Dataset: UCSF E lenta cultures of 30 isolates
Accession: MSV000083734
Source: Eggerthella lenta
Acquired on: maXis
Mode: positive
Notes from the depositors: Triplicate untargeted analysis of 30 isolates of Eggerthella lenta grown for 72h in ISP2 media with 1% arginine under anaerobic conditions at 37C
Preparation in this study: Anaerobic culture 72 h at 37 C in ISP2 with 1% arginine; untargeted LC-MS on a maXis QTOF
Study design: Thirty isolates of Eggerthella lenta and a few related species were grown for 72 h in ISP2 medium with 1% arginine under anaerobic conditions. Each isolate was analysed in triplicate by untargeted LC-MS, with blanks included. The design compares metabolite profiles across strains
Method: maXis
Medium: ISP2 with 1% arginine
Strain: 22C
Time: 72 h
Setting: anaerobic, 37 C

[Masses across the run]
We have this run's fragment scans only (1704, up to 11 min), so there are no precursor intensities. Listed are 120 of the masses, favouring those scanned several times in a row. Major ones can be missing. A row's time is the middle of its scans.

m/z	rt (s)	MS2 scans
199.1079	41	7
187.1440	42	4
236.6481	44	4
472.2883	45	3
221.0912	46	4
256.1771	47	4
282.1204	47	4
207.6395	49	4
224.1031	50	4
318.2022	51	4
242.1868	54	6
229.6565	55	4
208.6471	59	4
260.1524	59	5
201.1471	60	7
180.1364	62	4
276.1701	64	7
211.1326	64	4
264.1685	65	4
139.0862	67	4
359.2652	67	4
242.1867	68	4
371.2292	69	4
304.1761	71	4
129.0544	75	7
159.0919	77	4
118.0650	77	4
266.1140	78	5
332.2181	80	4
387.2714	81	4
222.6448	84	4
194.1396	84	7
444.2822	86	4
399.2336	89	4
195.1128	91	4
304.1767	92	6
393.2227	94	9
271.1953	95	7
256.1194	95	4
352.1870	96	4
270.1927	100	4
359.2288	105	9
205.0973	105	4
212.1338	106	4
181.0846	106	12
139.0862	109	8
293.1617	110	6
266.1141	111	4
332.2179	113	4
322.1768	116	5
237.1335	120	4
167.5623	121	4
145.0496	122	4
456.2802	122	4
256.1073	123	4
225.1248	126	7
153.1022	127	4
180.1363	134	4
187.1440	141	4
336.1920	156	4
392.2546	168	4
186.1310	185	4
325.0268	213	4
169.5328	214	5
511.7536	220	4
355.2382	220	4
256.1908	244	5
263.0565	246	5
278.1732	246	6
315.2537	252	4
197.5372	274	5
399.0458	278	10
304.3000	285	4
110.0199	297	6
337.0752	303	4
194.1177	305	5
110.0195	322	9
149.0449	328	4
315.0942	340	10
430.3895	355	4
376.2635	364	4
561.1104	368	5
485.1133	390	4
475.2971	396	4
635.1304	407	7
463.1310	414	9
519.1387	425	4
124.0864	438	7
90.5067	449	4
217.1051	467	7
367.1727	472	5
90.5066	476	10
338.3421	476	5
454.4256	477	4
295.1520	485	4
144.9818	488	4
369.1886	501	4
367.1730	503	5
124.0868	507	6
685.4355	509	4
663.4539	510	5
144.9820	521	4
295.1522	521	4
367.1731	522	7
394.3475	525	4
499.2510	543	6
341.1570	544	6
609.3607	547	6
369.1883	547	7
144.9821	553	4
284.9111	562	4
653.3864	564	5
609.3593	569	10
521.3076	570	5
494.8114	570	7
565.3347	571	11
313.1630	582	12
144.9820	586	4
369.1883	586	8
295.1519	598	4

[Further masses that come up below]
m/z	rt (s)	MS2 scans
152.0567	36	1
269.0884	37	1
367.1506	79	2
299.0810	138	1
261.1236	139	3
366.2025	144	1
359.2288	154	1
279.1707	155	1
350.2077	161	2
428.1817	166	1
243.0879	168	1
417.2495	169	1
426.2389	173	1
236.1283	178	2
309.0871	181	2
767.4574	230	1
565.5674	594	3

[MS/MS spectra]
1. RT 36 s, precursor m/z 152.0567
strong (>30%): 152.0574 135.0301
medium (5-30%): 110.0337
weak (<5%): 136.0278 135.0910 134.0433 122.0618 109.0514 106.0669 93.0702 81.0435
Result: guanine, C5H5N5O, [M+H]+, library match (level 2). SMILES Nc1nc(=O)c2[nH]cnc2[nH]1. (Organoheterocyclic compounds > Imidazopyrimidines).
Peak assignments: 109.0514 C4H5N4+ | 135.0301 C5H3N4O+ | 152.0574 C5H6N5O+ (precursor)

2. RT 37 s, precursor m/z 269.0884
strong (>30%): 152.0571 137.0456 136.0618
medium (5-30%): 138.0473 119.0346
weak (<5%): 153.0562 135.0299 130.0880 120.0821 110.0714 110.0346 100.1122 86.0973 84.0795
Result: [M+H]+ of C10H12N4O5, probably Inosine, O=c1nc[nH]c2c1ncn2C1OC(CO)C(O)C1O. Class: Purine nucleosides.
Candidates for C10H12N4O5 [M+H]+, with the chance of each: Inosine, O=c1nc[nH]c2c1ncn2C1OC(CO)C(O)C1O (0.87) | not listed (0.13)
Peak assignments: 137.0456 C5H5N4O+ from *n1cnc2c(=O)nc[nH]c21 | 152.0571 C7H8N2O2+•

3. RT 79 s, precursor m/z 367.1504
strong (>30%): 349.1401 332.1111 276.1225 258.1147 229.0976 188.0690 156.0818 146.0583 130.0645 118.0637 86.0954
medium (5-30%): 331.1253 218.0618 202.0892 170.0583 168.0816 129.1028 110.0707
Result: Likely 1-beta-D-Glucopyranosyl-L-tryptophan, NC(Cc1cn(C2OC(CO)C(O)C(O)C2O)c2ccccc12)C(=O)O or a close isomer (C17H22N2O7, [M+H]+).
Candidates for C17H22N2O7 [M+H]+, with the chance of each: 1-beta-D-Glucopyranosyl-L-tryptophan, NC(Cc1cn(C2OC(CO)C(O)C(O)C2O)c2ccccc12)C(=O)O (0.18) | Tryptophan 2-C-mannoside, NC(Cc1c(C2OC(CO)C(O)C(O)C2O)[nH]c2ccccc12)C(=O)O (0.11) | not listed (0.71)
Peak assignments: 86.0954 C5H12N+ | 129.1028 C6H13N2O+ | 130.0645 C9H8N+ | 168.0816 C12H10N+ | 170.0583 C8H10O4+• | 229.0976 C13H13N2O2+ | 276.1225 C15H18NO4+ | 332.1111 C17H18NO6+ | 349.1401 C17H21N2O6+

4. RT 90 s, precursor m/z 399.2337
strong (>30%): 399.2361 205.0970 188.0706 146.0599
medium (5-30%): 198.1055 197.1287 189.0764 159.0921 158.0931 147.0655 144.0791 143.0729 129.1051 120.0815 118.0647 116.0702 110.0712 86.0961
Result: Tentatively Pyroglutamylisoleucylarginine, CCC(C)C(NC(=O)C1CCC(=O)N1)C(=O)NC(CCCN=C(N)N)C(=O)O or a related isomer (C17H30N6O5, [M+H]+).
Peak assignments: 86.0961 C5H12N+ | 110.0712 C5H8N3+ | 116.0702 C5H10NO2+ | 118.0647 C8H8N+ | 120.0815 C8H10N+ | 146.0599 C9H8NO+ | 158.0931 C6H12N3O2+ | 159.0921 C10H11N2+ | 188.0706 C11H10NO2+ | 197.1287 C10H17N2O2+ | 205.0970 C11H13N2O2+ | 399.2361 C17H31N6O5+ (precursor)

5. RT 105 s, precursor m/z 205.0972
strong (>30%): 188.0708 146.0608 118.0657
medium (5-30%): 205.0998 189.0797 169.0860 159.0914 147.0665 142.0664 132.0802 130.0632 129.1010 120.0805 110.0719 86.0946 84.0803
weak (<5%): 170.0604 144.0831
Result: Tentative: Tryptophan (C11H12N2O2, [M+H]+), NC(Cc1c[nH]c2ccccc12)C(=O)O, or a close isomer. Ambiguous: O=C(O)CNCc1c[nH]c2ccccc12 fits too. Compound class: Organoheterocyclic compounds > Indoles and derivatives.
Peak assignments: 118.0657 C8H8N+ | 132.0802 C9H10N+ | 146.0608 C9H8NO+ | 159.0914 C10H11N2+ | 170.0604 C11H8NO+ | 188.0708 C11H10NO2+

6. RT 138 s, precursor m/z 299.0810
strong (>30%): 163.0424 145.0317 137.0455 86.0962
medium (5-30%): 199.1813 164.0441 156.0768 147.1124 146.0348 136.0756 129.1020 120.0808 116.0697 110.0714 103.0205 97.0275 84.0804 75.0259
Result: [M+H]+ of C11H14N4O4S, probably 5'-Methylthioinosine, CSCC1OC(n2cnc3c(=O)[nH]cnc32)C(O)C1O.
Candidates for C11H14N4O4S [M+H]+, with the chance of each: 5'-Methylthioinosine, CSCC1OC(n2cnc3c(=O)[nH]cnc32)C(O)C1O (0.75) | not listed (0.25)
Peak assignments: 75.0259 C3H7S+ | 84.0804 C5H10N+ | 86.0962 C5H12N+ | 97.0275 C5H5O2+ | 103.0205 C4H7OS+ | 110.0714 C5H8N3+ | 116.0697 C5H10NO2+ | 120.0808 C8H10N+ | 136.0756 C8H10NO+ | 137.0455 C5H5N4O+ from *n1cnc2c(=O)[nH]cnc21 | 145.0317 C6H9O2S+ | 156.0768 C6H10N3O2+ | 163.0424 C6H11O3S+ from *C1OC(CSC)C(O)C1O

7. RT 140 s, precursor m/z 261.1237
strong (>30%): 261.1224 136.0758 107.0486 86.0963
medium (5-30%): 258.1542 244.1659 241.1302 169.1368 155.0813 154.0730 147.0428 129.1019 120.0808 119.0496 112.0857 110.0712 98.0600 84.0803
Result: Tentatively cyclo(tyrosyl-prolyl), O=C1NC(Cc2ccc(O)cc2)C(=O)N2CCCC12 or a related isomer (C14H16N2O3, [M+H]+). Class: Carboxylic acids and derivatives.
Peak assignments: 84.0803 C5H10N+ | 86.0963 C5H12N+ | 98.0600 C5H8NO+ | 107.0486 C7H7O+ | 119.0496 C8H7O+ | 120.0808 C8H10N+ | 129.1019 C6H13N2O+ | 136.0758 C8H10NO+ | 154.0730 C7H10N2O2+• | 155.0813 C7H11N2O2+ | 261.1224 C14H17N2O3+ (precursor)

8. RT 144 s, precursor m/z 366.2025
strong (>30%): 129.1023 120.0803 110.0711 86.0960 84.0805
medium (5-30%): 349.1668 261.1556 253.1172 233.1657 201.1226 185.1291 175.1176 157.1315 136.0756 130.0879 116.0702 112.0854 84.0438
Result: Tentatively Leu-Phe-Ser, CC(C)CC(N)C(=O)NC(Cc1ccccc1)C(=O)NC(CO)C(=O)O or a related isomer (C18H27N3O5, [M+H]+). Class: Polypeptides.
Peak assignments: 84.0438 C4H6NO+ | 84.0805 C5H10N+ | 86.0960 C5H12N+ | 110.0711 C5H8N3+ | 116.0702 C5H10NO2+ | 120.0803 C8H10N+ | 129.1023 C6H13N2O+ | 136.0756 C8H10NO+ | 185.1291 C9H17N2O2+ | 201.1226 C9H17N2O3+ | 233.1657 C14H21N2O+ | 253.1172 C12H17N2O4+

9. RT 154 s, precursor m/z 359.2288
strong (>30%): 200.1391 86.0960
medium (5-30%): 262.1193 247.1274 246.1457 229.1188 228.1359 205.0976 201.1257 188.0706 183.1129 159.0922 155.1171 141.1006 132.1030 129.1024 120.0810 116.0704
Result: Tentatively Leu-Asn-Ile, CCC(C)C(NC(=O)C(CC(N)=O)NC(=O)C(N)CC(C)C)C(=O)O or a related isomer (C16H30N4O5, [M+H]+).
Peak assignments: 86.0960 C5H12N+ | 116.0704 C5H10NO2+ | 120.0810 C8H10N+ | 129.1024 C6H13N2O+ | 155.1171 C8H15N2O+ | 159.0922 C10H11N2+ | 183.1129 C9H15N2O2+ | 188.0706 C11H10NO2+ | 200.1391 C9H18N3O2+ | 229.1188 C10H17N2O4+ | 247.1274 C10H19N2O5+

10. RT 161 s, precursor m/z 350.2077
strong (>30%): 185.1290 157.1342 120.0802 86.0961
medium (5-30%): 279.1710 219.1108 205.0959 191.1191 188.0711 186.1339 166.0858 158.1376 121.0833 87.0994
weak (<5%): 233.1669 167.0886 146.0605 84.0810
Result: Tentatively Ala-Leu-Phe, CC(C)CC(NC(=O)C(C)N)C(=O)NC(Cc1ccccc1)C(=O)O or a related isomer (C18H27N3O4, [M+H]+). Class: Polypeptides.
Candidates for C18H27N3O4 [M+H]+, with the chance of each: Ala-Leu-Phe, CC(C)CC(NC(=O)C(C)N)C(=O)NC(Cc1ccccc1)C(=O)O (0.40) | Ala-Ile-Phe, CCC(C)C(NC(=O)C(C)N)C(=O)NC(Cc1ccccc1)C(=O)O (0.04) | Ala-Phe-Leu, CC(C)CC(NC(=O)C(Cc1ccccc1)NC(=O)C(C)N)C(=O)O (0.03) | not listed (0.53)
Peak assignments: 86.0961 C5H12N+ | 120.0802 C8H10N+ | 146.0605 C9H8NO+ | 157.1342 C8H17N2O+ | 166.0858 C9H12NO2+ | 185.1290 C9H17N2O2+ | 188.0711 C11H10NO2+ | 205.0959 C11H13N2O2+ | 279.1710 C15H23N2O3+

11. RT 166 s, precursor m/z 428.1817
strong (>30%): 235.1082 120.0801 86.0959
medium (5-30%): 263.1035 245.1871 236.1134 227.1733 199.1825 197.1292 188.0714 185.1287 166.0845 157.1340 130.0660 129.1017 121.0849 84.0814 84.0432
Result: Tentatively Asp-Phe-Phe, NC(CC(=O)O)C(=O)NC(Cc1ccccc1)C(=O)NC(Cc1ccccc1)C(=O)O or a related isomer (C22H25N3O6, [M+H]+).
Peak assignments: 84.0814 C5H10N+ | 86.0959 C5H12N+ | 120.0801 C8H10N+ | 129.1017 C6H13N2O+ | 130.0660 C9H8N+ | 157.1340 C8H17N2O+ | 185.1287 C9H17N2O2+ | 188.0714 C11H10NO2+ | 197.1292 C10H17N2O2+ | 235.1082 C12H15N2O3+ | 263.1035 C13H15N2O4+

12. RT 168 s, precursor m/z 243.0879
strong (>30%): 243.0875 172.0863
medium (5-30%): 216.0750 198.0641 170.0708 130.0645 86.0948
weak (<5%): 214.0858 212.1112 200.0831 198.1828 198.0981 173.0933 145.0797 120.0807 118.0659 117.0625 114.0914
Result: [M+H]+ of C12H10N4O2; best candidate, uncertain: lumichrome, Cc1cc2nc3[nH]c(=O)[nH]c(=O)c3nc2cc1C.

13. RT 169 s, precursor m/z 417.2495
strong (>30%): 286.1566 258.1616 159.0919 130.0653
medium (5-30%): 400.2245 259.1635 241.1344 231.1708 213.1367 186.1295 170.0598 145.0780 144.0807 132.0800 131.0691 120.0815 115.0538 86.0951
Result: Tentatively CCC(C)C(NC(=O)C(NC(=O)C(N)Cc1c[nH]c2ccccc12)C(C)C)C(=O)O or a related isomer (C22H32N4O4, [M+H]+).
Candidates for C22H32N4O4 [M+H]+, with the chance of each: CCC(C)C(NC(=O)C(NC(=O)C(N)Cc1c[nH]c2ccccc12)C(C)C)C(=O)O (0.37) | CC(C)CC(NC(=O)C(NC(=O)C(N)Cc1c[nH]c2ccccc12)C(C)C)C(=O)O (0.17) | not listed (0.46)
Peak assignments: 115.0538 C9H7+ | 120.0815 C8H10N+ | 130.0653 C9H8N+ | 132.0800 C9H10N+ | 144.0807 C10H10N+ | 159.0919 C10H11N2+ | 170.0598 C11H8NO+ | 231.1708 C11H23N2O3+ | 241.1344 C15H17N2O+ | 258.1616 C17H22O2+• | 400.2245 C22H30N3O4+

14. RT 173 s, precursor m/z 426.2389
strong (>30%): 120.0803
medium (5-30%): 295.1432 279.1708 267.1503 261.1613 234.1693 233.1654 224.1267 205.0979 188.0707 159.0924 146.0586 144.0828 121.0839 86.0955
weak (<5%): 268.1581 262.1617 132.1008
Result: Tentatively Leu-Phe-Phe, CC(C)CC(N)C(=O)NC(Cc1ccccc1)C(=O)NC(Cc1ccccc1)C(=O)O or a related isomer (C24H31N3O4, [M+H]+). Class: Polypeptides.
Candidates for C24H31N3O4 [M+H]+, with the chance of each: Leu-Phe-Phe, CC(C)CC(N)C(=O)NC(Cc1ccccc1)C(=O)NC(Cc1ccccc1)C(=O)O (0.16) | Phe-Leu-Phe, CC(C)CC(NC(=O)C(N)Cc1ccccc1)C(=O)NC(Cc1ccccc1)C(=O)O (0.06) | Ile-Phe-Phe, CCC(C)C(N)C(=O)NC(Cc1ccccc1)C(=O)NC(Cc1ccccc1)C(=O)O (0.03) | not listed (0.75)
Peak assignments: 86.0955 C5H12N+ | 120.0803 C8H10N+ | 132.1008 C6H14NO2+ | 159.0924 C10H11N2+ | 188.0707 C11H10NO2+ | 205.0979 C11H13N2O2+ | 224.1267 C12H18NO3+ | 233.1654 C14H21N2O+ | 267.1503 C17H19N2O+ | 279.1708 C15H23N2O3+ | 295.1432 C18H19N2O2+

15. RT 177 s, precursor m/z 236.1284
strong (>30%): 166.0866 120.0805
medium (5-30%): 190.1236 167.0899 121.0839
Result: [M+H]+ of Phe-C4:0 (C13H17NO3); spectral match. CCCC(=O)NC(Cc1ccccc1)C(=O)O.
Peak assignments: 120.0805 C8H10N+ phenylalanine immonium | 166.0866 C9H12NO2+ from *NC(Cc1ccccc1)C(=O)O | 190.1236 C12H16NO+

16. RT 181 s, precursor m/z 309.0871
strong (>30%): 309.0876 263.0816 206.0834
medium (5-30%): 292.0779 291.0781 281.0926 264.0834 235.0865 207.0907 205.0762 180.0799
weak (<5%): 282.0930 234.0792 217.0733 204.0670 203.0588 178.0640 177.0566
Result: [M+H]+ of C17H12N2O4; best candidate, uncertain: Flazin, O=C(O)c1cc2c([nH]c3ccccc32)c(-c2ccc(CO)o2)n1.
Candidates for C17H12N2O4 [M+H]+, with the chance of each: Flazin, O=C(O)c1cc2c([nH]c3ccccc32)c(-c2ccc(CO)o2)n1 (0.51) | O=C1c2ncccc2-c2[nH]c(=O)c3cc(CO)c(CO)cc3c21 (0.03) | not listed (0.46)
Peak assignments: 178.0640 C13H8N+ | 180.0799 C13H10N+ | 205.0762 C14H9N2+ | 206.0834 C14H10N2+• | 207.0907 C14H11N2+ | 235.0865 C15H11N2O+ | 263.0816 C16H11N2O2+ | 281.0926 C16H13N2O3+ | 291.0781 C17H11N2O3+ | 309.0876 C17H13N2O4+ (precursor)

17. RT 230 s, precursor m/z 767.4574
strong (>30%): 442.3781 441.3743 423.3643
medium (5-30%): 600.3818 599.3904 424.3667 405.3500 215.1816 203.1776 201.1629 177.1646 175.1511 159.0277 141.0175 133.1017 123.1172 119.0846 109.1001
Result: Likely Soyasaponin IV, CC1(C)CC(O)C2(C)CCC3(C)C(=CCC4C5(C)CCC(OC6OC(C(=O)O)C(O)C(O)C6OC6OCC(O)C(O)C6O)C(C)(CO)C5CCC43C)C2C1 or a close isomer (C41H66O13, [M+H]+).
Candidates for C41H66O13 [M+H]+, with the chance of each: Soyasaponin IV, CC1(C)CC(O)C2(C)CCC3(C)C(=CCC4C5(C)CCC(OC6OC(C(=O)O)C(O)C(O)C6OC6OCC(O)C(O)C6O)C(C)(CO)C5CCC43C)C2C1 (0.29) | CC1(C)CC(O)C2(C)CCC3(C)C(=CCC4C5(C)CCC(OC6OC(C(=O)O)C(O)C(O)C6OC6OC(CO)C(O)C6O)C(C)(CO)C5CCC43C)C2C1 (0.05) | not listed (0.66)
Peak assignments: 109.1001 C8H13+ | 119.0846 C9H11+ | 123.1172 C9H15+ | 133.1017 C10H13+ | 141.0175 C6H5O4+ | 159.0277 C6H7O5+ | 177.1646 C13H21+ | 201.1629 C15H21+ | 405.3500 C30H45+ | 423.3643 C30H47O+ | 441.3743 C30H49O2+ | 599.3904 C36H55O7+

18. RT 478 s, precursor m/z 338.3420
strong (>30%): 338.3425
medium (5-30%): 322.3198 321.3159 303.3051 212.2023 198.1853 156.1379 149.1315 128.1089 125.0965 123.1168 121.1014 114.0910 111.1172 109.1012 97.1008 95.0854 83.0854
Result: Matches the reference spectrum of FA 22:1 amide: C22H43NO, ion [M+H]+. (fatty acid amide).
Peak assignments: 83.0854 C6H11+ | 95.0854 C7H11+ | 97.1008 C7H13+ | 109.1012 C8H13+ | 111.1172 C8H15+ | 114.0910 C6H12NO+ | 121.1014 C9H13+ | 123.1168 C9H15+ | 125.0965 C8H13O+ | 149.1315 C11H17+ | 156.1379 C9H18NO+ | 198.1853 C12H24NO+ | 303.3051 C22H39+ | 321.3159 C22H41O+ | 338.3425 C22H44NO+ (precursor)

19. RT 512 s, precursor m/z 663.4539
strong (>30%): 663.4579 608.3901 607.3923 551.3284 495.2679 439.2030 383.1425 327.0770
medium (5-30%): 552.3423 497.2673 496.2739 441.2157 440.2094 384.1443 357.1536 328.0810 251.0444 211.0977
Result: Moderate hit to Tris(2,4-di-tert-butylphenyl)phosphate, CC(C)(C)c1ccc(OP(=O)(Oc2ccc(C(C)(C)C)cc2C(C)(C)C)Oc2ccc(C(C)(C)C)cc2C(C)(C)C)c(C(C)(C)C)c1; C42H63O4P as [M+H]+. The formula is firmer than the structure. Compound class: Organic acids and derivatives > Organic phosphoric acids and derivatives.
Peak assignments: 327.0770 C18H16O4P+ | 383.1425 C22H24O4P+ | 439.2030 C26H32O4P+ | 440.2094 C26H33O4P+• | 495.2679 C30H40O4P+ | 551.3284 C34H48O4P+ | 607.3923 C38H56O4P+ | 663.4579 C42H64O4P+ (precursor)

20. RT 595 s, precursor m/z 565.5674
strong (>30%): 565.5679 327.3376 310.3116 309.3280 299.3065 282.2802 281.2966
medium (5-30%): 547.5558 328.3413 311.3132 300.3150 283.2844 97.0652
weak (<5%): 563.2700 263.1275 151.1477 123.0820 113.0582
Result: Likely N-[2-(hexadecanoylamino)ethyl]octadecanamide, CCCCCCCCCCCCCCCCCC(=O)NCCNC(=O)CCCCCCCCCCCCCCC or a close isomer (C36H72N2O2, [M+H]+).
Peak assignments: 97.0652 C6H9O+ | 281.2966 C18H37N2+ | 282.2802 C18H36NO+ | 299.3065 C18H39N2O+ | 309.3280 C20H41N2+ | 310.3116 C20H40NO+ | 327.3376 C20H43N2O+ | 547.5558 C36H71N2O+ | 565.5679 C36H73N2O2+ (precursor)

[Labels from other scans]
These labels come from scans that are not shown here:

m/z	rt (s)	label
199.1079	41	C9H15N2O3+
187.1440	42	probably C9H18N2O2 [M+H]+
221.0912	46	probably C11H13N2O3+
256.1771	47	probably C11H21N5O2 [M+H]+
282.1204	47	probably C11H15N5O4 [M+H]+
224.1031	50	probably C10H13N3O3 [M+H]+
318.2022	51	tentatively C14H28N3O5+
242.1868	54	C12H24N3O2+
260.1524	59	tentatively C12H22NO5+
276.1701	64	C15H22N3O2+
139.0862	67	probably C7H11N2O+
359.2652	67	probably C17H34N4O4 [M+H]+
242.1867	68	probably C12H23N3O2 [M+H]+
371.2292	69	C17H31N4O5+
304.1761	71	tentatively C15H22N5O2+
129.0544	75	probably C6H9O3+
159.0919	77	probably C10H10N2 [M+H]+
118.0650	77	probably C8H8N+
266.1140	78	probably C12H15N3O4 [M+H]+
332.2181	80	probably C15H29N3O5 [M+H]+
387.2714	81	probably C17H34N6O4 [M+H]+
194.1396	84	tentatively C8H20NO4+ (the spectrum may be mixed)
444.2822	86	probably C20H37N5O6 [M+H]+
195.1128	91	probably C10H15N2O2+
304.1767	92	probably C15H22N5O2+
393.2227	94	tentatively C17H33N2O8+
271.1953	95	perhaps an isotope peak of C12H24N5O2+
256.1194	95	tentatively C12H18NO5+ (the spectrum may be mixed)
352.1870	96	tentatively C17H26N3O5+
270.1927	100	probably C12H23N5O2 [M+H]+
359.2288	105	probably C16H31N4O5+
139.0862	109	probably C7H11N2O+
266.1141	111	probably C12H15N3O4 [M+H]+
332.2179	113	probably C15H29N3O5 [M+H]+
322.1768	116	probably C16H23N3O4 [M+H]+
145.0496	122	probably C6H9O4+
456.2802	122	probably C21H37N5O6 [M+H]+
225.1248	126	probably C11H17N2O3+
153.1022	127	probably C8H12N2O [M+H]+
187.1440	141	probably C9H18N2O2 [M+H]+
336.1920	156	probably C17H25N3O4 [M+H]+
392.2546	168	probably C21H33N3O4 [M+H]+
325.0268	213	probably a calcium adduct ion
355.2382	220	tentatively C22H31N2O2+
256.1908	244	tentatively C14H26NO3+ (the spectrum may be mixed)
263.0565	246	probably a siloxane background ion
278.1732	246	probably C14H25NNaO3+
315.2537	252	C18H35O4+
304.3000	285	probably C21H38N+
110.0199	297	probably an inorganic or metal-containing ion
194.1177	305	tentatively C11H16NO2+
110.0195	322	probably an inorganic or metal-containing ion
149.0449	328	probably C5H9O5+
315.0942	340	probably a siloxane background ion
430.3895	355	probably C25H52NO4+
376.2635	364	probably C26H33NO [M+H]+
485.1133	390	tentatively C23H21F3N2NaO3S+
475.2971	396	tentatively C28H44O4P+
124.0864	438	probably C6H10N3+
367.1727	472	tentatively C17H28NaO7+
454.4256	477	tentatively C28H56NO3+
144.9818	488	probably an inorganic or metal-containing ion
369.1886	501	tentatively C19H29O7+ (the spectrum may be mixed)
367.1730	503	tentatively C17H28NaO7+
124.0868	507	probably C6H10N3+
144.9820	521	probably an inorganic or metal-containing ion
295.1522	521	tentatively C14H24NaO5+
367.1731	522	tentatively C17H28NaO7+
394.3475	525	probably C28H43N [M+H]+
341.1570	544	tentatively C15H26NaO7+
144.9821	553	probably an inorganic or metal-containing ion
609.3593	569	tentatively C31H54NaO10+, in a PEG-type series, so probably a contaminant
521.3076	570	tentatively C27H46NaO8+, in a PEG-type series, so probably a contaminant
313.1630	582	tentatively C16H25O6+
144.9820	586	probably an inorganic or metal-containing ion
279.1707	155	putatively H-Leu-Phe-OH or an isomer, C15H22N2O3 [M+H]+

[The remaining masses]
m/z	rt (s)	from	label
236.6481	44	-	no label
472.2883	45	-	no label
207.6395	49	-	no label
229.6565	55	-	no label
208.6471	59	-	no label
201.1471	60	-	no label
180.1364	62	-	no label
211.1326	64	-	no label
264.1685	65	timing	probably [M+Na]+ of the molecule that gives 242.1867 (C12H23N3O2)
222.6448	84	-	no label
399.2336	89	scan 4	tentatively Pyroglutamylisoleucylarginine or an isomer, C17H30N6O5 [M+H]+
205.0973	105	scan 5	tentatively Tryptophan or an isomer, C11H12N2O2 [M+H]+
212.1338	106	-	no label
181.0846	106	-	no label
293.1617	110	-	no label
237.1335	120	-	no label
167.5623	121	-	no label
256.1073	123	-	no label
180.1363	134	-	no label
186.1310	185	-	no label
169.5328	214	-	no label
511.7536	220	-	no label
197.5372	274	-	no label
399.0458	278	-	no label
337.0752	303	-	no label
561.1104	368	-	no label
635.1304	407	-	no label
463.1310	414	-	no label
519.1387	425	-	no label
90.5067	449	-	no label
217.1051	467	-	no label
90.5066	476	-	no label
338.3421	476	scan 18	putatively FA 22:1 amide, C22H43NO [M+H]+, usually a lab contaminant
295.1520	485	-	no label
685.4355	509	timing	probably [M+Na]+ of the molecule that gives 663.4539 (tentatively Tris(2,4-di-tert-butylphenyl)phosphate or an isomer), usually a lab contaminant
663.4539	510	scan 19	tentatively Tris(2,4-di-tert-butylphenyl)phosphate or an isomer, C42H63O4P [M+H]+, usually a lab contaminant
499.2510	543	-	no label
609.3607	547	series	probably a PEG-type polymer or detergent, one of a series 44.026 Da apart in neutral mass
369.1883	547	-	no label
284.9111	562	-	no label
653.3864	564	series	probably a PEG-type polymer or detergent, one of a series 44.026 Da apart in neutral mass
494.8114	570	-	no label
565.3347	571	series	probably a PEG-type polymer or detergent, one of a series 44.026 Da apart in neutral mass
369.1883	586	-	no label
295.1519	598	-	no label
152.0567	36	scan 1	putatively guanine, C5H5N5O [M+H]+
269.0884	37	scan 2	likely Inosine, C10H12N4O5 [M+H]+
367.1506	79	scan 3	likely 1-beta-D-Glucopyranosyl-L-tryptophan or an isomer, C17H22N2O7 [M+H]+
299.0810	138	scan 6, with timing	likely 5'-Methylthioinosine, C11H14N4O4S [M+H]+, though it may just be [M+K]+ of the molecule that gives 261.1236 (tentatively cyclo(tyrosyl-prolyl) or an isomer)
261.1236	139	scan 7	tentatively cyclo(tyrosyl-prolyl) or an isomer, C14H16N2O3 [M+H]+
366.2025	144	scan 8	tentatively Leu-Phe-Ser or an isomer, C18H27N3O5 [M+H]+
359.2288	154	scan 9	tentatively Leu-Asn-Ile or an isomer, C16H30N4O5 [M+H]+
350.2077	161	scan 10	tentatively Ala-Leu-Phe or an isomer, C18H27N3O4 [M+H]+
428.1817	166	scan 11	tentatively Asp-Phe-Phe or an isomer, C22H25N3O6 [M+H]+
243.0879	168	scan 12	tentatively lumichrome, C12H10N4O2 [M+H]+
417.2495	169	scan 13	tentatively CCC(C)C(NC(=O)C(NC(=O)C(N)Cc1c[nH]c2ccccc12)C(C)C)C(=O)O or an isomer, C22H32N4O4 [M+H]+
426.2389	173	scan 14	tentatively Leu-Phe-Phe or an isomer, C24H31N3O4 [M+H]+
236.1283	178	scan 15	putatively Phe-C4:0, C13H17NO3 [M+H]+
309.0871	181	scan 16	tentatively Flazin, C17H12N2O4 [M+H]+
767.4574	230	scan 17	likely Soyasaponin IV or an isomer, C41H66O13 [M+H]+
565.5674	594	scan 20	likely N-[2-(hexadecanoylamino)ethyl]octadecanamide or an isomer, C36H72N2O2 [M+H]+, usually a lab contaminant

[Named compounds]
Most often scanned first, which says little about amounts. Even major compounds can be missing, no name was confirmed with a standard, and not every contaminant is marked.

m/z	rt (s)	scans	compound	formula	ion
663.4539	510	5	tentatively Tris(2,4-di-tert-butylphenyl)phosphate or an isomer, usually a lab contaminant	C42H63O4P	[M+H]+
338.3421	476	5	putatively FA 22:1 amide, usually a lab contaminant	C22H43NO	[M+H]+
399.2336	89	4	tentatively Pyroglutamylisoleucylarginine or an isomer	C17H30N6O5	[M+H]+
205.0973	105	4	tentatively Tryptophan or an isomer	C11H12N2O2	[M+H]+
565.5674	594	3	likely N-[2-(hexadecanoylamino)ethyl]octadecanamide or an isomer, usually a lab contaminant	C36H72N2O2	[M+H]+
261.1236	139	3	tentatively cyclo(tyrosyl-prolyl) or an isomer	C14H16N2O3	[M+H]+
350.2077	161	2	tentatively Ala-Leu-Phe or an isomer	C18H27N3O4	[M+H]+
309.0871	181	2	tentatively Flazin	C17H12N2O4	[M+H]+
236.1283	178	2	putatively Phe-C4:0	C13H17NO3	[M+H]+
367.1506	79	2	likely 1-beta-D-Glucopyranosyl-L-tryptophan or an isomer	C17H22N2O7	[M+H]+
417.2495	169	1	tentatively CCC(C)C(NC(=O)C(NC(=O)C(N)Cc1c[nH]c2ccccc12)C(C)C)C(=O)O or an isomer	C22H32N4O4	[M+H]+
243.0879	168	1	tentatively lumichrome	C12H10N4O2	[M+H]+
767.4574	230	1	likely Soyasaponin IV or an isomer	C41H66O13	[M+H]+
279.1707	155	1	putatively H-Leu-Phe-OH or an isomer	C15H22N2O3	[M+H]+
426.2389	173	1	tentatively Leu-Phe-Phe or an isomer	C24H31N3O4	[M+H]+
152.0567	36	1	putatively guanine	C5H5N5O	[M+H]+
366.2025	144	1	tentatively Leu-Phe-Ser or an isomer	C18H27N3O5	[M+H]+
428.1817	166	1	tentatively Asp-Phe-Phe or an isomer	C22H25N3O6	[M+H]+
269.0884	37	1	likely Inosine	C10H12N4O5	[M+H]+
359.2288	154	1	tentatively Leu-Asn-Ile or an isomer	C16H30N4O5	[M+H]+